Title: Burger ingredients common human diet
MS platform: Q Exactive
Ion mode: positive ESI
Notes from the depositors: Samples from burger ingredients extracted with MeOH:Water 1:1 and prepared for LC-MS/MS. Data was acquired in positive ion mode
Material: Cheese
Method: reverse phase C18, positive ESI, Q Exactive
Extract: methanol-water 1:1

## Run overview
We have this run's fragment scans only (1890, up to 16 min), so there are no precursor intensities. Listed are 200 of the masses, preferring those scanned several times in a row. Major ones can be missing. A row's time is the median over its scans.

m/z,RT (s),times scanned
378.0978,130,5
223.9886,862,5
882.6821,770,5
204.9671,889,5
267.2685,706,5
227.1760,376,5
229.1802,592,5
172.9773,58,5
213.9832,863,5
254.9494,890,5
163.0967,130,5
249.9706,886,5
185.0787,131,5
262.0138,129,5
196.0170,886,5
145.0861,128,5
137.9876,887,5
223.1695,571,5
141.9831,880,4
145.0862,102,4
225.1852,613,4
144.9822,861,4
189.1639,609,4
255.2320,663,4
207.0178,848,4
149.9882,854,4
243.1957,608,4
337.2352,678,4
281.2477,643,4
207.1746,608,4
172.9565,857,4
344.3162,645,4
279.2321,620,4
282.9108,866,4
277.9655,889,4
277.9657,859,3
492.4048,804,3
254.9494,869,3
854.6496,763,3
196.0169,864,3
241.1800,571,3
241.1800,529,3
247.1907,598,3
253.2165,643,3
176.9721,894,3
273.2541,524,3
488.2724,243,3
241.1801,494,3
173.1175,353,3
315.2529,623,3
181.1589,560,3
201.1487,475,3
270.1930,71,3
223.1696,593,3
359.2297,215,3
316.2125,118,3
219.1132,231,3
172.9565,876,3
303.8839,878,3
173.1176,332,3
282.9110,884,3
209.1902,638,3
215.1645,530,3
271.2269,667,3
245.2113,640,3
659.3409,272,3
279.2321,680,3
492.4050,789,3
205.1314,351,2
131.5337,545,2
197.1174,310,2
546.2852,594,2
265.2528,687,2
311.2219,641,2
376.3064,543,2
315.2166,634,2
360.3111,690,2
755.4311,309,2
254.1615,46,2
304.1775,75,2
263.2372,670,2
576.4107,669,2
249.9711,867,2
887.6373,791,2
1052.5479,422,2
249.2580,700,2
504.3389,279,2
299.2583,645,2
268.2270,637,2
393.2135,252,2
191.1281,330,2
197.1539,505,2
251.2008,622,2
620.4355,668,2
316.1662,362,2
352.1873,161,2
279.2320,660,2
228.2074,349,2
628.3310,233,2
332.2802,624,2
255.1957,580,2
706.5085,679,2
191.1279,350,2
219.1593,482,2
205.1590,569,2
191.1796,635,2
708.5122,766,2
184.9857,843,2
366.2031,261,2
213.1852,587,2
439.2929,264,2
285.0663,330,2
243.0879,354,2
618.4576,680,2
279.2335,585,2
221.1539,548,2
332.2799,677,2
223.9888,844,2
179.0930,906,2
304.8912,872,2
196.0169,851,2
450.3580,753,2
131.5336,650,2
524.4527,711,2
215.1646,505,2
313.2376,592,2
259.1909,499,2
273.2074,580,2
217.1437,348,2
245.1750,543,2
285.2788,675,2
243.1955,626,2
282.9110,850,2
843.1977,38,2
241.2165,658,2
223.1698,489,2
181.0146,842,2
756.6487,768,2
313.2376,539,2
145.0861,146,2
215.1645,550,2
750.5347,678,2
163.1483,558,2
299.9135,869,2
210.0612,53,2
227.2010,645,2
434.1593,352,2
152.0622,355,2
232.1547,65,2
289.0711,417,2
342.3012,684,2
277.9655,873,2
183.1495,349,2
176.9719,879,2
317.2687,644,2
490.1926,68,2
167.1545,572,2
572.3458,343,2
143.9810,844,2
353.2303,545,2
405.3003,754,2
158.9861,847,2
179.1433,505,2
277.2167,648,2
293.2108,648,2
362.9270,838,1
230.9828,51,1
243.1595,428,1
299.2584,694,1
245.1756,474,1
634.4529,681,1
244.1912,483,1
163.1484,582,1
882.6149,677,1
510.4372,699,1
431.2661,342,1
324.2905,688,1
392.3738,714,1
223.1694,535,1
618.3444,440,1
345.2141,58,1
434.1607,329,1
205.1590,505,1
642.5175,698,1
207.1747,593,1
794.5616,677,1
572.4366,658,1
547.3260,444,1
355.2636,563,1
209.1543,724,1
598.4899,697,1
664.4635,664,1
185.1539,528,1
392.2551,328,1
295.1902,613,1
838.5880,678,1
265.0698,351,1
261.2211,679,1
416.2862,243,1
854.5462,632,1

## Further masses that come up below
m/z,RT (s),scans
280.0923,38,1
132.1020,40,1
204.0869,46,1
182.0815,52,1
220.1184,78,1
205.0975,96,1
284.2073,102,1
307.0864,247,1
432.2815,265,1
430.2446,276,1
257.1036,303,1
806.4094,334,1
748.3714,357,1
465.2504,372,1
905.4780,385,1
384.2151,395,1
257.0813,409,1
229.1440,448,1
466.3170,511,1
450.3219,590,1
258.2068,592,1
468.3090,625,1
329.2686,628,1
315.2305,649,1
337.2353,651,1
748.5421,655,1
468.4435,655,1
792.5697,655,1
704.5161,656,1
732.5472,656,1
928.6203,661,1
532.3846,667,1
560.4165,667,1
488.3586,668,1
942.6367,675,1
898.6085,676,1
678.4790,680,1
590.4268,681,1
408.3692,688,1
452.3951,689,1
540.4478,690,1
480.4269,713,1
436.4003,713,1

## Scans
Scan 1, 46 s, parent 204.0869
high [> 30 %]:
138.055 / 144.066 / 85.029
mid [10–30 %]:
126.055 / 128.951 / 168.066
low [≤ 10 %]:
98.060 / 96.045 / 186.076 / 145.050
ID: [M+H-H2O]+ of C8H15NO6; probably N-acetylglucosamine, CC(=O)NC1C(O)OC(CO)C(O)C1O or a near isomer.
Possible structures for C8H15NO6 [M+H-H2O]+ (probability): 43% N-acetylglucosamine, CC(=O)NC1C(O)OC(CO)C(O)C1O; 5% N-Acetyl-D-Mannosamine, CC(=O)NC(C=O)C(O)C(O)C(O)CO; 52% other
Fragment ions: 186.076: C8H12NO4+ loss of H2O; 168.066: C8H10NO3+ loss of 2 H2O; 145.050: C6H9O4+ loss of C2H5NO; 144.066: C6H10NO3+ loss of C2H4O2; 138.055: C7H8NO2+; 126.055: C6H8NO2+ loss of C2H6O3; 98.060: C5H8NO+; 96.045: C5H6NO+; 85.029: C4H5O2+

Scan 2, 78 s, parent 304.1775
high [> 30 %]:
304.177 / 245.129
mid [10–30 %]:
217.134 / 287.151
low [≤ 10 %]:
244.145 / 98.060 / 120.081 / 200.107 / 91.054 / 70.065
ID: Tentatively N=C(N)NCCCC1NC(=O)C(Cc2ccccc2)NC1=O or a related isomer (C15H21N5O2, [M+H]+).
Fragment ions: 304.177: precursor; 287.151: C15H19N4O2+ loss of NH3; 245.129: C14H17N2O2+ loss of CH5N3; 244.145: C14H18N3O+ loss of CH4N2O; 217.134: C13H17N2O+ loss of C2H5N3O; 120.081: C8H10N+; 98.060: C5H8NO+

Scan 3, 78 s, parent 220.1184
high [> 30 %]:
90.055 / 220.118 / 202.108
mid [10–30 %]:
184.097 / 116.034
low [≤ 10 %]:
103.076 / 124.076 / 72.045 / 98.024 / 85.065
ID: Putatively pantothenic acid (C9H17NO5, [M+H]+): CC(C)(CO)C(O)C(=O)NCCC(=O)O.
Fragment ions: 220.118: precursor; 202.108: C9H16NO4+ loss of H2O; 184.097: C9H14NO3+ loss of 2 H2O; 124.076: C7H10NO+; 116.034: C4H6NO3+ (piece *C(=O)NCCC(=O)O); 103.076: C5H11O2+ (piece *C(O)C(C)(C)CO); 98.024: C4H4NO2+; 90.055: C3H8NO2+; 85.065: C5H9O+; 72.045: C3H6NO+

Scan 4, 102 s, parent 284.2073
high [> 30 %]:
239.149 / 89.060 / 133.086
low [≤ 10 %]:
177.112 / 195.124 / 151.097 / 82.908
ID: Tentatively 3,6,9,12,15-Pentaoxaheptadecan-1-ol, CCOCCOCCOCCOCCOCCO (C12H26O6, [M+NH4]+).
Possible structures for C12H26O6 [M+NH4]+ (probability): 55% 3,6,9,12,15-Pentaoxaheptadecan-1-ol, CCOCCOCCOCCOCCOCCO; 45% other
Fragment ions: 239.149: C10H23O6+ loss of C2H7N; 195.124: C8H19O5+ loss of C4H11NO; 151.097: C6H15O4+; 133.086: C6H13O3+; 89.060: C4H9O2+

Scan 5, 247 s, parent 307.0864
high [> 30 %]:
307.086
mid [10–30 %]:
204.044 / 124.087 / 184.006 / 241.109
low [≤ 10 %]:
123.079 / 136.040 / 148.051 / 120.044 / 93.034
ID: [M+H]+ of C13H14N4O3S, probably Cc1cc(C)nc(NS(=O)(=O)c2ccc(NC=O)cc2)n1. Likely class: Benzene and substituted derivatives.
Possible structures for C13H14N4O3S [M+H]+ (probability): 73% Cc1cc(C)nc(NS(=O)(=O)c2ccc(NC=O)cc2)n1; 27% other
Fragment ions: 307.086: precursor; 241.109: C13H13N4O+ loss of H2O2S; 204.044: C6H10N3O3S+; 184.006: C7H6NO3S+ (piece *S(=O)(=O)c1ccc(NC=O)cc1); 148.051: C7H6N3O+; 136.040: C7H6NO2+; 124.087: C6H10N3+ (piece *Nc1nc(C)cc(C)n1); 123.079: C6H9N3+•; 120.044: C7H6NO+ (piece *c1ccc(NC=O)cc1); 93.034: C6H5O+

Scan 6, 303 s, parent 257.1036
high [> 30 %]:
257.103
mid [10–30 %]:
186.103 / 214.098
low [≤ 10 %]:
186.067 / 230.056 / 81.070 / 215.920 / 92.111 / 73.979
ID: [M+H]+ of C13H12N4O2, probably Lumiflavin, Cc1cc2nc3c(O)nc(=O)nc-3n(C)c2cc1C.
Possible structures for C13H12N4O2 [M+H]+ (probability): 81% Lumiflavin, Cc1cc2nc3c(O)nc(=O)nc-3n(C)c2cc1C; 19% other
Fragment ions: 257.103: precursor; 214.098: C12H12N3O+ loss of HNCO; 186.103: C11H12N3+ loss of C2HNO2; 186.067: C10H8N3O+ loss of C3H5NO

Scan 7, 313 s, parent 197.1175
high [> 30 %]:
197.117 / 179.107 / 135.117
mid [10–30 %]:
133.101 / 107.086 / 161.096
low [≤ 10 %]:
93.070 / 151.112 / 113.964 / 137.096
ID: [M+H]+, C11H16O3, CC1(C)CC(O)CC2(C)OC(=O)C=C12, Loliolide [level 2].
Fragment ions: 197.117: precursor; 179.107: C11H15O2+ loss of H2O; 161.096: C11H13O+ loss of 2 H2O; 151.112: C10H15O+ loss of CH2O2; 137.096: C9H13O+ loss of C2H4O2; 135.117: C10H15+ loss of CH2O3; 133.101: C10H13+ loss of CH2O2 + H2O; 107.086: C8H11+ loss of C3H6O3; 93.070: C7H9+

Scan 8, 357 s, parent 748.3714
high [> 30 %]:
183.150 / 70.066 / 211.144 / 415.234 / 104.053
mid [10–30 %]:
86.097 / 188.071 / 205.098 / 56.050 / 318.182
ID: Tentatively CSCCC(NC(=O)C(NC(=O)C(N)C(C)O)C(C)O)C(=O)N1CCCC1C(=O)NC(CC(C)C)C(=O)NC(Cc1c[nH]c2ccccc12)C(=O)O or a related isomer (C35H53N7O9S, [M+H]+). Likely class: Carboxylic acids and derivatives.
Possible structures for C35H53N7O9S [M+H]+ (probability): 33% CSCCC(NC(=O)C(NC(=O)C(N)C(C)O)C(C)O)C(=O)N1CCCC1C(=O)NC(CC(C)C)C(=O)NC(Cc1c[nH]c2ccccc12)C(=O)O; 67% other
Fragment ions: 318.182: C17H24N3O3+; 211.144: C11H19N2O2+; 205.098: C11H13N2O2+; 183.150: C10H19N2O+; 104.053: C4H10NS+; 86.097: C5H12N+; 70.066: C4H8N+; 56.050: C3H6N+

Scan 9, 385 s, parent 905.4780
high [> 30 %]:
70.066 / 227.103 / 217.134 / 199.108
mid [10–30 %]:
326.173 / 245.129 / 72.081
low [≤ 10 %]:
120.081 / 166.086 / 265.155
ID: Tentatively CC(NC(=O)C(N)C(C)C)C(=O)N1CCCC1C(=O)NC(Cc1ccccc1)C(=O)N1CCCC1C(=O)NC(CCC(=O)O)C(=O)NC(C(=O)NC(Cc1ccccc1)C(=O)O)C(C)C or a related isomer (C46H64N8O11, [M+H]+). Likely class: Carboxylic acids and derivatives.
Possible structures for C46H64N8O11 [M+H]+ (probability): 33% CC(NC(=O)C(N)C(C)C)C(=O)N1CCCC1C(=O)NC(Cc1ccccc1)C(=O)N1CCCC1C(=O)NC(CCC(=O)O)C(=O)NC(C(=O)NC(Cc1ccccc1)C(=O)O)C(C)C; 4% CC(NC(=O)C(NC(=O)C(N)Cc1ccccc1)C(C)C)C(=O)N1CCCC1C(=O)NC(Cc1ccccc1)C(=O)N1CCCC1C(=O)NC(CCC(=O)O)C(=O)NC(C(=O)O)C(C)C; 63% other
Fragment ions: 265.155: C14H21N2O3+; 245.129: C14H17N2O2+; 227.103: C10H15N2O4+; 217.134: C13H17N2O+; 199.108: C9H15N2O3+; 166.086: C9H12NO2+; 120.081: C8H10N+; 72.081: C4H10N+; 70.066: C4H8N+

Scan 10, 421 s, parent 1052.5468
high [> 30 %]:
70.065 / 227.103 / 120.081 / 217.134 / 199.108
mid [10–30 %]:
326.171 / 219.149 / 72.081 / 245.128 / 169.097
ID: Tentatively CC(NC(=O)C(NC(=O)C(N)Cc1ccccc1)C(C)C)C(=O)N1CCCC1C(=O)NC(Cc1ccccc1)C(=O)N1CCCC1C(=O)NC(CCC(=O)O)C(=O)NC(C(=O)NC(Cc1ccccc1)C(=O)O)C(C)C or a related isomer (C55H73N9O12, [M+H]+).
Fragment ions: 326.171: C15H24N3O5+; 245.128: C14H17N2O2+; 227.103: C10H15N2O4+; 219.149: C13H19N2O+; 217.134: C13H17N2O+; 199.108: C9H15N2O3+; 169.097: C8H13N2O2+; 120.081: C8H10N+; 72.081: C4H10N+; 70.065: C4H8N+

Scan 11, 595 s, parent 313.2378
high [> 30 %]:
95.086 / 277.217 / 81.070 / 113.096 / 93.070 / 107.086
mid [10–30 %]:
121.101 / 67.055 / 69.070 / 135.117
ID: Tentatively the lipid FA 18:1;O3 (C18H34O5, [M+H-H2O]+).
Fragment ions: 277.217: C18H29O2+ loss of 2 H2O; 135.117: C10H15+; 121.101: C9H13+; 113.096: C7H13O+; 107.086: C8H11+; 95.086: C7H11+; 93.070: C7H9+; 81.070: C6H9+; 69.070: C5H9+; 67.055: C5H7+

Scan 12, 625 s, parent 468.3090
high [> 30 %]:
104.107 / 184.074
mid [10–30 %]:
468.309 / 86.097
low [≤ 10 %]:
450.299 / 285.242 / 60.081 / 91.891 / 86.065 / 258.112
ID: Lipid: LPC 14:0 (C22H46NO7P, [M+H]+).
Fragment ions: 468.309: precursor; 450.299: C22H45NO6P+ loss of H2O; 285.242: C17H33O3+; 184.074: C5H15NO4P+; 104.107: C5H14NO+; 86.097: C5H12N+

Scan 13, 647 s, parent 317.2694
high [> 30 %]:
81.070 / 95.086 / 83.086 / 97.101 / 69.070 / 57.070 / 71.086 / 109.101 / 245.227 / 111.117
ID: Formula C18H36O4, ion [M+H]+. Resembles 9,10-Dihydroxystearic acid (CCCCCCCCC(O)C(O)CCCCCCCC(=O)O) but not peak for peak; possibly an isomer. Shorthand FA 18:0;O2. Chain, branch and double-bond positions are not determined.
Fragment ions: 109.101: C8H13+; 97.101: C7H13+; 95.086: C7H11+; 83.086: C6H11+; 81.070: C6H9+; 71.086: C5H11+; 69.070: C5H9+; 57.070: C4H9+

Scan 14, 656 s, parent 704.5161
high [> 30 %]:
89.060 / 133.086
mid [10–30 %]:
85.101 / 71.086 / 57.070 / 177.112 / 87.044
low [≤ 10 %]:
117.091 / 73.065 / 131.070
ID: Tentatively CCCCCCCCCCOCCOCCOCCOCCOCCOCCOCCOCCOCCOCCOCCOCCO or a related isomer (C34H70O13, [M+NH4]+).
Fragment ions: 177.112: C8H17O4+; 133.086: C6H13O3+; 117.091: C6H13O2+; 89.060: C4H9O2+; 87.044: C4H7O2+; 85.101: C6H13+; 73.065: C4H9O+; 71.086: C5H11+; 57.070: C4H9+

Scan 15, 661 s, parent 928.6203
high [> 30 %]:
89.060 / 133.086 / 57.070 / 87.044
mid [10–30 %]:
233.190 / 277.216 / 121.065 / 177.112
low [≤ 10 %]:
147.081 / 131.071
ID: Tentatively CC(C)(C)CC(C)(C)c1ccc(OCCOCCOCCOCCOCCOCCOCCOCCOCCOCCOCCOCCOCCOCCOCCOCCO)cc1 or a related isomer (C46H86O17, [M+NH4]+).
Possible structures for C46H86O17 [M+NH4]+ (probability): 35% CC(C)(C)CC(C)(C)c1ccc(OCCOCCOCCOCCOCCOCCOCCOCCOCCOCCOCCOCCOCCOCCOCCOCCO)cc1; 25% CCCCCCCCc1ccc(OCCOCCOCCOCCOCCOCCOCCOCCOCCOCCOCCOCCOCCOCCOCCOCCO)cc1; 40% other
Fragment ions: 277.216: C18H29O2+; 233.190: C16H25O+; 177.112: C8H17O4+; 147.081: C10H11O+; 133.086: C6H13O3+; 131.071: C6H11O3+; 121.065: C8H9O+; 89.060: C4H9O2+; 87.044: C4H7O2+; 57.070: C4H9+

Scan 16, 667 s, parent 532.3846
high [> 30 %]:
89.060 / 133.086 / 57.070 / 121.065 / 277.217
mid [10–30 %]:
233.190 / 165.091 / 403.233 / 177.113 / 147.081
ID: [M+NH4]+ of C28H50O8, probably CC(C)(C)CC(C)(C)c1ccc(OCCOCCOCCOCCOCCOCCOCCO)cc1.
Possible structures for C28H50O8 [M+NH4]+ (probability): 77% CC(C)(C)CC(C)(C)c1ccc(OCCOCCOCCOCCOCCOCCOCCO)cc1; 23% other
Fragment ions: 403.233: C20H35O8+ (piece *c1ccc(OCCOCCOCCOCCOCCOCCOCCO)cc1); 277.217: C18H29O2+ (piece *CCOCCOc1ccc(C(C)(C)CC(C)(C)C)cc1); 233.190: C16H25O+ (piece *CCOc1ccc(C(C)(C)CC(C)(C)C)cc1); 165.091: C10H13O2+; 147.081: C10H11O+; 121.065: C8H9O+; 57.070: C4H9+ (piece *C(C)(C)C)

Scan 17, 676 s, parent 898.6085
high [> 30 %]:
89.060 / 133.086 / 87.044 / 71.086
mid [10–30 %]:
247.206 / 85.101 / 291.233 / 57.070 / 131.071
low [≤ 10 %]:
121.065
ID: Tentatively CCCCCCCCCc1ccc(OCCOCCOCCOCCOCCOCCOCCOCCOCCOCCOCCOCCOCCOCCOCCO)cc1 or a related isomer (C45H84O16, [M+NH4]+).
Possible structures for C45H84O16 [M+NH4]+ (probability): 38% CCCCCCCCCc1ccc(OCCOCCOCCOCCOCCOCCOCCOCCOCCOCCOCCOCCOCCOCCOCCO)cc1; 6% CCCCCCCCCc1ccccc1OCCOCCOCCOCCOCCOCCOCCOCCOCCOCCOCCOCCOCCOCCOCCO; 4% CCC(C)CCC(CC)c1ccc(OCCOCCOCCOCCOCCOCCOCCOCCOCCOCCOCCOCCOCCOCCOCCO)cc1; 4% CCCCCCC(C)(C)c1ccc(OCCOCCOCCOCCOCCOCCOCCOCCOCCOCCOCCOCCOCCOCCOCCO)cc1; 3% CCCCCC(C)(CC)c1ccc(OCCOCCOCCOCCOCCOCCOCCOCCOCCOCCOCCOCCOCCOCCOCCO)cc1; 45% other
Fragment ions: 291.233: C19H31O2+; 247.206: C17H27O+; 133.086: C6H13O3+; 131.071: C6H11O3+; 121.065: C8H9O+; 89.060: C4H9O2+; 87.044: C4H7O2+; 85.101: C6H13+; 71.086: C5H11+; 57.070: C4H9+

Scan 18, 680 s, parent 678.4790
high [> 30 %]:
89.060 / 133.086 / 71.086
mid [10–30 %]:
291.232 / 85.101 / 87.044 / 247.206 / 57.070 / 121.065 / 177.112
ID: Tentatively CCCCCCCCCc1ccc(OCCOCCOCCOCCOCCOCCOCCOCCOCCOCCO)cc1 or a related isomer (C35H64O11, [M+NH4]+). Likely class: Phenol ethers.
Possible structures for C35H64O11 [M+NH4]+ (probability): 18% CCCCCCCCCc1ccc(OCCOCCOCCOCCOCCOCCOCCOCCOCCOCCO)cc1; 14% CCCCCCC(C)(C)c1ccc(OCCOCCOCCOCCOCCOCCOCCOCCOCCOCCO)cc1; 6% CC(C)CC(C)CC(C)c1ccc(OCCOCCOCCOCCOCCOCCOCCOCCOCCOCCO)cc1; 62% other
Fragment ions: 291.232: C19H31O2+; 247.206: C17H27O+; 177.112: C8H17O4+; 133.086: C6H13O3+; 121.065: C8H9O+; 89.060: C4H9O2+; 87.044: C4H7O2+; 85.101: C6H13+; 71.086: C5H11+; 57.070: C4H9+

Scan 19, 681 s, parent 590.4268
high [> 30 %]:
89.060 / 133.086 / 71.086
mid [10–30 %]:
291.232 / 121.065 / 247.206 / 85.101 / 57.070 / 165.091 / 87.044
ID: Tentatively CCCCCCCCCc1ccc(OCCOCCOCCOCCOCCOCCOCCOCCO)cc1 or a related isomer (C31H56O9, [M+NH4]+).
Possible structures for C31H56O9 [M+NH4]+ (probability): 30% CCCCCCCCCc1ccc(OCCOCCOCCOCCOCCOCCOCCOCCO)cc1; 20% CCCCCCC(C)(C)c1ccc(OCCOCCOCCOCCOCCOCCOCCOCCO)cc1; 50% other
Fragment ions: 291.232: C19H31O2+; 247.206: C17H27O+; 165.091: C10H13O2+; 121.065: C8H9O+; 87.044: C4H7O2+; 85.101: C6H13+; 71.086: C5H11+; 57.070: C4H9+

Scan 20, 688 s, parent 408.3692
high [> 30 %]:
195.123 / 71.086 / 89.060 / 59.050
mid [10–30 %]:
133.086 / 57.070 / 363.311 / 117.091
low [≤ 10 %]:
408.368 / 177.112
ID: Tentatively 2-[2-[2-(2-tetradecoxyethoxy)ethoxy]ethoxy]ethanol, CCCCCCCCCCCCCCOCCOCCOCCOCCO or a related isomer (C22H46O5, [M+NH4]+). Likely class: Organooxygen compounds.
Possible structures for C22H46O5 [M+NH4]+ (probability): 38% 2-[2-[2-(2-tetradecoxyethoxy)ethoxy]ethoxy]ethanol, CCCCCCCCCCCCCCOCCOCCOCCOCCO; 62% other
Fragment ions: 408.368: precursor; 363.311: C20H43O5+ loss of C2H7N; 195.123: C8H19O5+; 117.091: C6H13O2+; 71.086: C5H11+; 59.050: C3H7O+; 57.070: C4H9+

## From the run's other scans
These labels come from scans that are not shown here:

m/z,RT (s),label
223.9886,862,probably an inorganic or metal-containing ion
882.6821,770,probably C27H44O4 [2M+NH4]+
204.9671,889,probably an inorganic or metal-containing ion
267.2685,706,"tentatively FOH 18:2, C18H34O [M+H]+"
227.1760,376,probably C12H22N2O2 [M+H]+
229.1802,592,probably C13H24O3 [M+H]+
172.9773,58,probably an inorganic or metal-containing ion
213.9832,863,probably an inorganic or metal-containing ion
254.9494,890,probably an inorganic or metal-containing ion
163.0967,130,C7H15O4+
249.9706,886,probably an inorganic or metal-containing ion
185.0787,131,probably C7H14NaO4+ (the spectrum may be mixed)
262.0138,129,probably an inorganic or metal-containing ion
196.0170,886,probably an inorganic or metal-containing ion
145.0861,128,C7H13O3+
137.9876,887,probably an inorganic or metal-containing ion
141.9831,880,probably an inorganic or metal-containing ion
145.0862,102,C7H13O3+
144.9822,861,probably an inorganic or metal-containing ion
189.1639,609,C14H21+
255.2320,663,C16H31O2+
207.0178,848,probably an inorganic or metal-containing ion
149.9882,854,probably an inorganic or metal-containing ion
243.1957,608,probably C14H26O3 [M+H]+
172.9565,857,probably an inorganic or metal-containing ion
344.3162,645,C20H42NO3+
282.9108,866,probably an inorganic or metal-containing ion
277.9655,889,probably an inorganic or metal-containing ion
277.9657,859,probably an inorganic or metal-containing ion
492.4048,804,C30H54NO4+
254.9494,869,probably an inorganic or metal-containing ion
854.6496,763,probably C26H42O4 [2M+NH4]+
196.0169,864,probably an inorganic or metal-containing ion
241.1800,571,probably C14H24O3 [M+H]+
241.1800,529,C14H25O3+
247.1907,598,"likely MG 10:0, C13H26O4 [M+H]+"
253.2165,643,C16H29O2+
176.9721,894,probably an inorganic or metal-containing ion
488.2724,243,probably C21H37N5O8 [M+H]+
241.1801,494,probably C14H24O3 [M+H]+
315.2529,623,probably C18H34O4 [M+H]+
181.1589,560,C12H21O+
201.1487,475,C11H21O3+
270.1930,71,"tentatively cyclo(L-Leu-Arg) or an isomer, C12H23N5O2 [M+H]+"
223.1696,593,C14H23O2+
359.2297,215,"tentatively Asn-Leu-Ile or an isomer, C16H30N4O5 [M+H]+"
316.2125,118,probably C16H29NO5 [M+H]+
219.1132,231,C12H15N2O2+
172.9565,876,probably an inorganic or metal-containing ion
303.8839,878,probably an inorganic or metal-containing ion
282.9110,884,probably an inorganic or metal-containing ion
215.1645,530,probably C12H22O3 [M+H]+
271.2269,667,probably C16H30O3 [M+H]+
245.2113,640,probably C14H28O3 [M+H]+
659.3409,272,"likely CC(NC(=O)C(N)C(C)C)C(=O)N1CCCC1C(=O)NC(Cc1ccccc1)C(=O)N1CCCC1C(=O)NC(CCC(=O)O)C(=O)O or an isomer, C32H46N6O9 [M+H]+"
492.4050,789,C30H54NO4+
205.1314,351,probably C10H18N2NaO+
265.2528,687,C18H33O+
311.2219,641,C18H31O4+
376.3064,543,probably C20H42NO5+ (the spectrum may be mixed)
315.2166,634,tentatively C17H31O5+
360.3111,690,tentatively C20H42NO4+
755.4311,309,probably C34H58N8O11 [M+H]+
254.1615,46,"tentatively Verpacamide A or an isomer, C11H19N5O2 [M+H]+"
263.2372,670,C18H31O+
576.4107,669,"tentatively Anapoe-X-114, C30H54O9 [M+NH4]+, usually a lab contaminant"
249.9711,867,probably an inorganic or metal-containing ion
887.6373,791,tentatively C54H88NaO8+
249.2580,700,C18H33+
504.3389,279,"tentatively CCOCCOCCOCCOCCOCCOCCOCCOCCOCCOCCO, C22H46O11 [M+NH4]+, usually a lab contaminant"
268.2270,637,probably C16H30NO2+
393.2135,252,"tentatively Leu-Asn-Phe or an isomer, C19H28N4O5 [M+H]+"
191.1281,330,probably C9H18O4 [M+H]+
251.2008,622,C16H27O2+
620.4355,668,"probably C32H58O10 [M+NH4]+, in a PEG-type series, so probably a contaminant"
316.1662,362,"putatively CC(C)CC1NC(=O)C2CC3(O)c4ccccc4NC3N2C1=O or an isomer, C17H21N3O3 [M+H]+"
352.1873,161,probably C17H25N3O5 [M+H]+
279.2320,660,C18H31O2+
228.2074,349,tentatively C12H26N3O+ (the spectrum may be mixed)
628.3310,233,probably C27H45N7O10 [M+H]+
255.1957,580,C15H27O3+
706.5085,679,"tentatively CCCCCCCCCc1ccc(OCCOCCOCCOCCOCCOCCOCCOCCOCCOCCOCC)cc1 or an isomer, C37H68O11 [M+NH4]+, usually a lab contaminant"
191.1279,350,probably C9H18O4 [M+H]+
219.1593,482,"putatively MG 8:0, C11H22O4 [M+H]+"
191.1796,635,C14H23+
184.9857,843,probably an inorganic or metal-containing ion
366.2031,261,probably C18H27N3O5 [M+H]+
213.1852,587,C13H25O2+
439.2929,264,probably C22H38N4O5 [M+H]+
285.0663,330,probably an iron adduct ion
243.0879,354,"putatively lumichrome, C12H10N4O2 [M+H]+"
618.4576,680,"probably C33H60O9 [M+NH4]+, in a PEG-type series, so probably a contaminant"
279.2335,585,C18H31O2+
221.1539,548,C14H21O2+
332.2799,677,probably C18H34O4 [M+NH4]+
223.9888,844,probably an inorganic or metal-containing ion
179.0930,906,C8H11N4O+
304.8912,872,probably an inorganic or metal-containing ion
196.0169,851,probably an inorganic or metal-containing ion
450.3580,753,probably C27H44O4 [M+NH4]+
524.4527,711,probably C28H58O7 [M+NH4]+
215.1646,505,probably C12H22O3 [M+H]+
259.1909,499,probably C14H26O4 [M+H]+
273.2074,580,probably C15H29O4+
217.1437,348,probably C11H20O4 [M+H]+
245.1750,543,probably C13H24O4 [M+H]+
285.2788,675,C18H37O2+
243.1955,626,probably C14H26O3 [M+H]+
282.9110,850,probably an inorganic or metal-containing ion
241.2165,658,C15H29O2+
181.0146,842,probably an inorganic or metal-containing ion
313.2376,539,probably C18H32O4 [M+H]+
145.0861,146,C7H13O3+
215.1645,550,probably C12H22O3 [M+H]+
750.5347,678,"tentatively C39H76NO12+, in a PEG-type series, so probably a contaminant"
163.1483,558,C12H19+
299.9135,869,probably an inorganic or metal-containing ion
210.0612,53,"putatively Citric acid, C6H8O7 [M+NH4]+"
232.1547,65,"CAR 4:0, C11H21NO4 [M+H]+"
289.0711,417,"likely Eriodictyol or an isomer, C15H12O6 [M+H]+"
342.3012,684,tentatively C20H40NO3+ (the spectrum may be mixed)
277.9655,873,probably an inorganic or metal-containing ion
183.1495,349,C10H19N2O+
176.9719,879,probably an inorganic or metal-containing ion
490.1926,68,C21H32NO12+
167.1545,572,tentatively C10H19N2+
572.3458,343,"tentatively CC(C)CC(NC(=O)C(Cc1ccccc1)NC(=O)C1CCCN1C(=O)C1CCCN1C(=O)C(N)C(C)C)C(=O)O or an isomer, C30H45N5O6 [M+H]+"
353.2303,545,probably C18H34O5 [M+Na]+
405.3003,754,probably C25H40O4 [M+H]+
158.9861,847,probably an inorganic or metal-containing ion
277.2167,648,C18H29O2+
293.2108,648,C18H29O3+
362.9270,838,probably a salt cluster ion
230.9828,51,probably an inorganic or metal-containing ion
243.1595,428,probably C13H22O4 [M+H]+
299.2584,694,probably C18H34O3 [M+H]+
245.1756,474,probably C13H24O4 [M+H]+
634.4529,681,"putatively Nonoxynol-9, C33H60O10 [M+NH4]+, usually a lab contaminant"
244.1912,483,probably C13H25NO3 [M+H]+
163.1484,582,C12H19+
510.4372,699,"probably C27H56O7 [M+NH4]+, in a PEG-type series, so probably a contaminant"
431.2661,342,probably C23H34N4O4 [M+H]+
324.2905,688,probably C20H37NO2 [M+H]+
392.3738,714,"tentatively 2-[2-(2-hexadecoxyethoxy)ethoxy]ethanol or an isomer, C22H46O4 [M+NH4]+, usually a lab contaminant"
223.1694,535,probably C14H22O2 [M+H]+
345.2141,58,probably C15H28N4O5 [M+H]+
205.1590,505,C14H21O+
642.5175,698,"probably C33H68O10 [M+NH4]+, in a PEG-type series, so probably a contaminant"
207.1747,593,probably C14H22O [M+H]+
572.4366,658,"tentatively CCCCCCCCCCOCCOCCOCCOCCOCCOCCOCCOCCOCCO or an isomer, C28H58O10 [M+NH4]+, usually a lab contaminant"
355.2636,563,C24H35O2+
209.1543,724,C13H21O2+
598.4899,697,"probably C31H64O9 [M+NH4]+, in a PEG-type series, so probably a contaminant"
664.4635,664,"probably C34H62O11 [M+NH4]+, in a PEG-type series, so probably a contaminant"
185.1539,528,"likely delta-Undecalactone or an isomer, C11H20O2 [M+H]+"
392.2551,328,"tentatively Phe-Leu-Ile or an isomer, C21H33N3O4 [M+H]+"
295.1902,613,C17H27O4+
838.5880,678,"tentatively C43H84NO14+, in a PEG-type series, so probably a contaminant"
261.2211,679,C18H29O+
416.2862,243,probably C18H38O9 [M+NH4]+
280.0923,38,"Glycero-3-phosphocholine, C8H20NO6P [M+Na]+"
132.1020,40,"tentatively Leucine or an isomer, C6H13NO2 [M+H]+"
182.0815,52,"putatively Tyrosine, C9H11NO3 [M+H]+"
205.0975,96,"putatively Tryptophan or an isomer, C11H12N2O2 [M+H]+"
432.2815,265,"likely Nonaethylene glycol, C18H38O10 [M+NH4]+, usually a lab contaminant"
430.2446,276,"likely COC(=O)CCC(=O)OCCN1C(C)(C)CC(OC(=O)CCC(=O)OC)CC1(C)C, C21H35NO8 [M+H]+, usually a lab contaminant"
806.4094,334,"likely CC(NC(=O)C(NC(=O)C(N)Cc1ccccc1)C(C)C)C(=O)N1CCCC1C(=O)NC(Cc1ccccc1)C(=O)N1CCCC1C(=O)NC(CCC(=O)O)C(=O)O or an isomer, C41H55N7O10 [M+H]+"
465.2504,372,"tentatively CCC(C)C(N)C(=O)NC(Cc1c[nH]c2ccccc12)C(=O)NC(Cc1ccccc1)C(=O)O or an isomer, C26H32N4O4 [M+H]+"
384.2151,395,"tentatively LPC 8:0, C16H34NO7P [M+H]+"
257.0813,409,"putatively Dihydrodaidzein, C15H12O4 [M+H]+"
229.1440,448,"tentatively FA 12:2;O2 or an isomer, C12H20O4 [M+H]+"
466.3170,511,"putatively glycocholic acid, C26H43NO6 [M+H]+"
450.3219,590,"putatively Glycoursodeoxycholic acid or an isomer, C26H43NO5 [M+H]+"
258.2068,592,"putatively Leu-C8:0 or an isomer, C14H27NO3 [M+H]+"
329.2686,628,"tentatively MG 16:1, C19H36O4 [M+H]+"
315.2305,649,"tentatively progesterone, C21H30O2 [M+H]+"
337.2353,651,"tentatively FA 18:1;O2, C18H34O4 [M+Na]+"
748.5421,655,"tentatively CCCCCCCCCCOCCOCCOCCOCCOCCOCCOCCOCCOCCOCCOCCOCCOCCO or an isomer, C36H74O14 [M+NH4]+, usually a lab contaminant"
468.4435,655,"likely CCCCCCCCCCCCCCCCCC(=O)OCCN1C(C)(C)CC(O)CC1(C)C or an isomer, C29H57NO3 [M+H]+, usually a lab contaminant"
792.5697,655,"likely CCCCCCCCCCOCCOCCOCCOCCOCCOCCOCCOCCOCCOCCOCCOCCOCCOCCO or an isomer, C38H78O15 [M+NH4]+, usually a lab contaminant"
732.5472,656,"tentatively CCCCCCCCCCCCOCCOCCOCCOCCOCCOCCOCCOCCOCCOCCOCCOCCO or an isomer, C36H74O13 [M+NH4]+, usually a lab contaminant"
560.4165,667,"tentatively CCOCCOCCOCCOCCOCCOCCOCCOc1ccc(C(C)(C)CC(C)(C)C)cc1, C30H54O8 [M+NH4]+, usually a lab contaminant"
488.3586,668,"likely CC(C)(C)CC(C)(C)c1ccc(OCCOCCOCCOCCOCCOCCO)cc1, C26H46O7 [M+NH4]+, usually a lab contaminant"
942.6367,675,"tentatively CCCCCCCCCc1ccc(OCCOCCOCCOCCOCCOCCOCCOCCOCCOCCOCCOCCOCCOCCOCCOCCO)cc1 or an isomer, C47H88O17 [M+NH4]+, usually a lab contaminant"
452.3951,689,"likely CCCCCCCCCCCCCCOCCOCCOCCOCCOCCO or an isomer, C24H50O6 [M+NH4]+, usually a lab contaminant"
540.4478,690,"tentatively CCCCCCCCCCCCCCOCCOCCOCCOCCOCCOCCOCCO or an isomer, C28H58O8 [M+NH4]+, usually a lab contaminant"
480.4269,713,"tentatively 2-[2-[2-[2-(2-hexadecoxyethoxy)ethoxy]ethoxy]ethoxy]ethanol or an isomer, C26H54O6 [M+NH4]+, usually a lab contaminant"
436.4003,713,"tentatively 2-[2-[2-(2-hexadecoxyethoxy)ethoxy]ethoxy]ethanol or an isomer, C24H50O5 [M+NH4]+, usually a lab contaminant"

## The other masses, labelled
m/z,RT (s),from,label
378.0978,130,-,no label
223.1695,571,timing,probably [M+H-H2O]+ of the molecule that gives 241.1800 (C14H24O3)
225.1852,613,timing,probably [M+H-H2O]+ of the molecule that gives 243.1957 (C14H26O3)
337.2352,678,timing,probably [M+Na]+ of the molecule that gives 332.2799 (C18H34O4)
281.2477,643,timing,"probably [M+H-2H2O]+ of the molecule that gives 317.2687 (tentatively 9,10-Dihydroxystearic acid or an isomer)"
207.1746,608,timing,probably [M+H-2H2O]+ of the molecule that gives 243.1957 (C14H26O3)
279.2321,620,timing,probably [M+H-2H2O]+ of the molecule that gives 315.2529 (C18H34O4)
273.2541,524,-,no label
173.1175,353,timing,probably [M+H-H2O]+ of the molecule that gives 191.1279 (C9H18O4)
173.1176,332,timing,probably [M+H-H2O]+ of the molecule that gives 191.1281 (C9H18O4)
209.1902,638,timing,probably [M+H-2H2O]+ of the molecule that gives 245.2113 (C14H28O3)
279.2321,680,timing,probably [M+H-2H2O]+ of the molecule that gives 332.2799 (C18H34O4)
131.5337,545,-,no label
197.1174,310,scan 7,"putatively Loliolide, C11H16O3 [M+H]+"
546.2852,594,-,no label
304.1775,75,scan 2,"tentatively N=C(N)NCCCC1NC(=O)C(Cc2ccccc2)NC1=O or an isomer, C15H21N5O2 [M+H]+"
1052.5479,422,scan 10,"tentatively CC(NC(=O)C(NC(=O)C(N)Cc1ccccc1)C(C)C)C(=O)N1CCCC1C(=O)NC(Cc1ccccc1)C(=O)N1CCCC1C(=O)NC(CCC(=O)O)C(=O)NC(C(=O)NC(Cc1ccccc1)C(=O)O)C(C)C or an isomer, C55H73N9O12 [M+H]+"
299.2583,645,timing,"probably [M+H-H2O]+ of the molecule that gives 317.2687 (tentatively 9,10-Dihydroxystearic acid or an isomer)"
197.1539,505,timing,probably [M+H-H2O]+ of the molecule that gives 215.1646 (C12H22O3)
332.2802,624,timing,probably [M+NH4]+ of the molecule that gives 315.2529 (C18H34O4)
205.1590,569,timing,probably [M+H-2H2O]+ of the molecule that gives 241.1800 (C14H24O3)
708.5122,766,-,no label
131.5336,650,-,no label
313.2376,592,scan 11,"tentatively FA 18:1;O3, C18H34O5 [M+H-H2O]+"
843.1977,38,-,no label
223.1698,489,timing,probably [M+H-H2O]+ of the molecule that gives 241.1801 (C14H24O3)
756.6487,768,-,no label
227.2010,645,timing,probably [M+H-H2O]+ of the molecule that gives 245.2113 (C14H28O3)
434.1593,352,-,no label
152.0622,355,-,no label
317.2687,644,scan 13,"tentatively 9,10-Dihydroxystearic acid or an isomer, C18H36O4 [M+H]+"
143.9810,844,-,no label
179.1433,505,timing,probably [M+H-2H2O]+ of the molecule that gives 215.1646 (C12H22O3)
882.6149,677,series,"probably a PEG-type polymer or detergent, in a series with steps of C2H4O"
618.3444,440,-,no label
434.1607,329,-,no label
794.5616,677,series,"probably a PEG-type polymer or detergent, in a series with steps of C2H4O"
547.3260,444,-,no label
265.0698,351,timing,probably [M+Na]+ of the molecule that gives 243.0879 (putatively lumichrome)
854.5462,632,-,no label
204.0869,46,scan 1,"likely N-acetylglucosamine or an isomer, C8H15NO6 [M+H-H2O]+"
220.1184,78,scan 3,"putatively pantothenic acid, C9H17NO5 [M+H]+"
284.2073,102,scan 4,"tentatively 3,6,9,12,15-Pentaoxaheptadecan-1-ol, C12H26O6 [M+NH4]+, usually a lab contaminant"
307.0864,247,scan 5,"likely Cc1cc(C)nc(NS(=O)(=O)c2ccc(NC=O)cc2)n1, C13H14N4O3S [M+H]+"
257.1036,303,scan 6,"likely Lumiflavin, C13H12N4O2 [M+H]+"
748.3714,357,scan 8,"tentatively CSCCC(NC(=O)C(NC(=O)C(N)C(C)O)C(C)O)C(=O)N1CCCC1C(=O)NC(CC(C)C)C(=O)NC(Cc1c[nH]c2ccccc12)C(=O)O or an isomer, C35H53N7O9S [M+H]+"
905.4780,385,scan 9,"tentatively CC(NC(=O)C(N)C(C)C)C(=O)N1CCCC1C(=O)NC(Cc1ccccc1)C(=O)N1CCCC1C(=O)NC(CCC(=O)O)C(=O)NC(C(=O)NC(Cc1ccccc1)C(=O)O)C(C)C or an isomer, C46H64N8O11 [M+H]+"
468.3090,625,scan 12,"LPC 14:0, C22H46NO7P [M+H]+"
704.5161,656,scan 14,"tentatively CCCCCCCCCCOCCOCCOCCOCCOCCOCCOCCOCCOCCOCCOCCOCCO or an isomer, C34H70O13 [M+NH4]+, usually a lab contaminant"
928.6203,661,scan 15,"tentatively CC(C)(C)CC(C)(C)c1ccc(OCCOCCOCCOCCOCCOCCOCCOCCOCCOCCOCCOCCOCCOCCOCCOCCO)cc1 or an isomer, C46H86O17 [M+NH4]+, usually a lab contaminant"
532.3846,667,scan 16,"likely CC(C)(C)CC(C)(C)c1ccc(OCCOCCOCCOCCOCCOCCOCCO)cc1, C28H50O8 [M+NH4]+, usually a lab contaminant"
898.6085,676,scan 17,"tentatively CCCCCCCCCc1ccc(OCCOCCOCCOCCOCCOCCOCCOCCOCCOCCOCCOCCOCCOCCOCCO)cc1 or an isomer, C45H84O16 [M+NH4]+, usually a lab contaminant"
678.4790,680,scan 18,"tentatively CCCCCCCCCc1ccc(OCCOCCOCCOCCOCCOCCOCCOCCOCCOCCO)cc1 or an isomer, C35H64O11 [M+NH4]+, usually a lab contaminant"
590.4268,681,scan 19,"tentatively CCCCCCCCCc1ccc(OCCOCCOCCOCCOCCOCCOCCOCCO)cc1 or an isomer, C31H56O9 [M+NH4]+, usually a lab contaminant"
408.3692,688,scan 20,"tentatively 2-[2-[2-(2-tetradecoxyethoxy)ethoxy]ethoxy]ethanol or an isomer, C22H46O5 [M+NH4]+, usually a lab contaminant"

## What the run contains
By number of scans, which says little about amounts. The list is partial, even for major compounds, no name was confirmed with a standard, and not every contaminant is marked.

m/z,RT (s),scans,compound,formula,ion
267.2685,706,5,tentatively FOH 18:2,C18H34O,[M+H]+
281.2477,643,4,"tentatively 9,10-Dihydroxystearic acid or an isomer",C18H36O4,probably [M+H-2H2O]+
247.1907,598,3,likely MG 10:0,C13H26O4,[M+H]+
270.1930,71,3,tentatively cyclo(L-Leu-Arg) or an isomer,C12H23N5O2,[M+H]+
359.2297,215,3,tentatively Asn-Leu-Ile or an isomer,C16H30N4O5,[M+H]+
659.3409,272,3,likely CC(NC(=O)C(N)C(C)C)C(=O)N1CCCC1C(=O)NC(Cc1ccccc1)C(=O)N1CCCC1C(=O)NC(CCC(=O)O)C(=O)O or an isomer,C32H46N6O9,[M+H]+
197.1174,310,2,putatively Loliolide,C11H16O3,[M+H]+
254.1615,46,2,tentatively Verpacamide A or an isomer,C11H19N5O2,[M+H]+
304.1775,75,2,tentatively N=C(N)NCCCC1NC(=O)C(Cc2ccccc2)NC1=O or an isomer,C15H21N5O2,[M+H]+
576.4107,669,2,"tentatively Anapoe-X-114, usually a lab contaminant",C30H54O9,[M+NH4]+
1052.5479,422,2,tentatively CC(NC(=O)C(NC(=O)C(N)Cc1ccccc1)C(C)C)C(=O)N1CCCC1C(=O)NC(Cc1ccccc1)C(=O)N1CCCC1C(=O)NC(CCC(=O)O)C(=O)NC(C(=O)NC(Cc1ccccc1)C(=O)O)C(C)C or an isomer,C55H73N9O12,[M+H]+
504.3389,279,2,"tentatively CCOCCOCCOCCOCCOCCOCCOCCOCCOCCOCCO, usually a lab contaminant",C22H46O11,[M+NH4]+
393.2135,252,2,tentatively Leu-Asn-Phe or an isomer,C19H28N4O5,[M+H]+
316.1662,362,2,putatively CC(C)CC1NC(=O)C2CC3(O)c4ccccc4NC3N2C1=O or an isomer,C17H21N3O3,[M+H]+
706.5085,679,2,"tentatively CCCCCCCCCc1ccc(OCCOCCOCCOCCOCCOCCOCCOCCOCCOCCOCC)cc1 or an isomer, usually a lab contaminant",C37H68O11,[M+NH4]+
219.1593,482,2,putatively MG 8:0,C11H22O4,[M+H]+
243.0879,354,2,putatively lumichrome,C12H10N4O2,[M+H]+
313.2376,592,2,tentatively FA 18:1;O3,C18H34O5,[M+H-H2O]+
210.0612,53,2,putatively Citric acid,C6H8O7,[M+NH4]+
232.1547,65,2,CAR 4:0,C11H21NO4,[M+H]+
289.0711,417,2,likely Eriodictyol or an isomer,C15H12O6,[M+H]+
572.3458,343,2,tentatively CC(C)CC(NC(=O)C(Cc1ccccc1)NC(=O)C1CCCN1C(=O)C1CCCN1C(=O)C(N)C(C)C)C(=O)O or an isomer,C30H45N5O6,[M+H]+
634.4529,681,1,"putatively Nonoxynol-9, usually a lab contaminant",C33H60O10,[M+NH4]+
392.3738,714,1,"tentatively 2-[2-(2-hexadecoxyethoxy)ethoxy]ethanol or an isomer, usually a lab contaminant",C22H46O4,[M+NH4]+
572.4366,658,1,"tentatively CCCCCCCCCCOCCOCCOCCOCCOCCOCCOCCOCCOCCO or an isomer, usually a lab contaminant",C28H58O10,[M+NH4]+
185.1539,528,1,likely delta-Undecalactone or an isomer,C11H20O2,[M+H]+
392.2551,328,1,tentatively Phe-Leu-Ile or an isomer,C21H33N3O4,[M+H]+
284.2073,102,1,"tentatively 3,6,9,12,15-Pentaoxaheptadecan-1-ol, usually a lab contaminant",C12H26O6,[M+NH4]+
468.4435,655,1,"likely CCCCCCCCCCCCCCCCCC(=O)OCCN1C(C)(C)CC(O)CC1(C)C or an isomer, usually a lab contaminant",C29H57NO3,[M+H]+
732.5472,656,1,"tentatively CCCCCCCCCCCCOCCOCCOCCOCCOCCOCCOCCOCCOCCOCCOCCOCCO or an isomer, usually a lab contaminant",C36H74O13,[M+NH4]+
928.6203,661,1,"tentatively CC(C)(C)CC(C)(C)c1ccc(OCCOCCOCCOCCOCCOCCOCCOCCOCCOCCOCCOCCOCCOCCOCCOCCO)cc1 or an isomer, usually a lab contaminant",C46H86O17,[M+NH4]+
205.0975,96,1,putatively Tryptophan or an isomer,C11H12N2O2,[M+H]+
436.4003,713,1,"tentatively 2-[2-[2-(2-hexadecoxyethoxy)ethoxy]ethoxy]ethanol or an isomer, usually a lab contaminant",C24H50O5,[M+NH4]+
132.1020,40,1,tentatively Leucine or an isomer,C6H13NO2,[M+H]+
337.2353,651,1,tentatively FA 18:1;O2,C18H34O4,[M+Na]+
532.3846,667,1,"likely CC(C)(C)CC(C)(C)c1ccc(OCCOCCOCCOCCOCCOCCOCCO)cc1, usually a lab contaminant",C28H50O8,[M+NH4]+
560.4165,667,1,"tentatively CCOCCOCCOCCOCCOCCOCCOCCOc1ccc(C(C)(C)CC(C)(C)C)cc1, usually a lab contaminant",C30H54O8,[M+NH4]+
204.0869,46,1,likely N-acetylglucosamine or an isomer,C8H15NO6,[M+H-H2O]+
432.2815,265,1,"likely Nonaethylene glycol, usually a lab contaminant",C18H38O10,[M+NH4]+
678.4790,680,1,"tentatively CCCCCCCCCc1ccc(OCCOCCOCCOCCOCCOCCOCCOCCOCCOCCO)cc1 or an isomer, usually a lab contaminant",C35H64O11,[M+NH4]+
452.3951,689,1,"likely CCCCCCCCCCCCCCOCCOCCOCCOCCOCCO or an isomer, usually a lab contaminant",C24H50O6,[M+NH4]+
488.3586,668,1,"likely CC(C)(C)CC(C)(C)c1ccc(OCCOCCOCCOCCOCCOCCO)cc1, usually a lab contaminant",C26H46O7,[M+NH4]+
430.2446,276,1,"likely COC(=O)CCC(=O)OCCN1C(C)(C)CC(OC(=O)CCC(=O)OC)CC1(C)C, usually a lab contaminant",C21H35NO8,[M+H]+
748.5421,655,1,"tentatively CCCCCCCCCCOCCOCCOCCOCCOCCOCCOCCOCCOCCOCCOCCOCCOCCO or an isomer, usually a lab contaminant",C36H74O14,[M+NH4]+
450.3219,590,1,putatively Glycoursodeoxycholic acid or an isomer,C26H43NO5,[M+H]+
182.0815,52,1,putatively Tyrosine,C9H11NO3,[M+H]+
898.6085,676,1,"tentatively CCCCCCCCCc1ccc(OCCOCCOCCOCCOCCOCCOCCOCCOCCOCCOCCOCCOCCOCCOCCO)cc1 or an isomer, usually a lab contaminant",C45H84O16,[M+NH4]+
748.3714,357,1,tentatively CSCCC(NC(=O)C(NC(=O)C(N)C(C)O)C(C)O)C(=O)N1CCCC1C(=O)NC(CC(C)C)C(=O)NC(Cc1c[nH]c2ccccc12)C(=O)O or an isomer,C35H53N7O9S,[M+H]+
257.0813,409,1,putatively Dihydrodaidzein,C15H12O4,[M+H]+
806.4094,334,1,likely CC(NC(=O)C(NC(=O)C(N)Cc1ccccc1)C(C)C)C(=O)N1CCCC1C(=O)NC(Cc1ccccc1)C(=O)N1CCCC1C(=O)NC(CCC(=O)O)C(=O)O or an isomer,C41H55N7O10,[M+H]+
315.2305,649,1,tentatively progesterone,C21H30O2,[M+H]+
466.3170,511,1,putatively glycocholic acid,C26H43NO6,[M+H]+
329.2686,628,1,tentatively MG 16:1,C19H36O4,[M+H]+
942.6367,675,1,"tentatively CCCCCCCCCc1ccc(OCCOCCOCCOCCOCCOCCOCCOCCOCCOCCOCCOCCOCCOCCOCCOCCO)cc1 or an isomer, usually a lab contaminant",C47H88O17,[M+NH4]+
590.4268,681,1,"tentatively CCCCCCCCCc1ccc(OCCOCCOCCOCCOCCOCCOCCOCCO)cc1 or an isomer, usually a lab contaminant",C31H56O9,[M+NH4]+
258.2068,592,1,putatively Leu-C8:0 or an isomer,C14H27NO3,[M+H]+
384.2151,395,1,tentatively LPC 8:0,C16H34NO7P,[M+H]+
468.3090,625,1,LPC 14:0,C22H46NO7P,[M+H]+
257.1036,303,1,likely Lumiflavin,C13H12N4O2,[M+H]+
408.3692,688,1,"tentatively 2-[2-[2-(2-tetradecoxyethoxy)ethoxy]ethoxy]ethanol or an isomer, usually a lab contaminant",C22H46O5,[M+NH4]+
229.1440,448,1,tentatively FA 12:2;O2 or an isomer,C12H20O4,[M+H]+
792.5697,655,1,"likely CCCCCCCCCCOCCOCCOCCOCCOCCOCCOCCOCCOCCOCCOCCOCCOCCOCCO or an isomer, usually a lab contaminant",C38H78O15,[M+NH4]+
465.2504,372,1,tentatively CCC(C)C(N)C(=O)NC(Cc1c[nH]c2ccccc12)C(=O)NC(Cc1ccccc1)C(=O)O or an isomer,C26H32N4O4,[M+H]+
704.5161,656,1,"tentatively CCCCCCCCCCOCCOCCOCCOCCOCCOCCOCCOCCOCCOCCOCCOCCO or an isomer, usually a lab contaminant",C34H70O13,[M+NH4]+
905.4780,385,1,tentatively CC(NC(=O)C(N)C(C)C)C(=O)N1CCCC1C(=O)NC(Cc1ccccc1)C(=O)N1CCCC1C(=O)NC(CCC(=O)O)C(=O)NC(C(=O)NC(Cc1ccccc1)C(=O)O)C(C)C or an isomer,C46H64N8O11,[M+H]+
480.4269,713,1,"tentatively 2-[2-[2-[2-(2-hexadecoxyethoxy)ethoxy]ethoxy]ethoxy]ethanol or an isomer, usually a lab contaminant",C26H54O6,[M+NH4]+
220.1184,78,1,putatively pantothenic acid,C9H17NO5,[M+H]+
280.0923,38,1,Glycero-3-phosphocholine,C8H20NO6P,[M+Na]+
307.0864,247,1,likely Cc1cc(C)nc(NS(=O)(=O)c2ccc(NC=O)cc2)n1,C13H14N4O3S,[M+H]+
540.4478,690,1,"tentatively CCCCCCCCCCCCCCOCCOCCOCCOCCOCCOCCOCCO or an isomer, usually a lab contaminant",C28H58O8,[M+NH4]+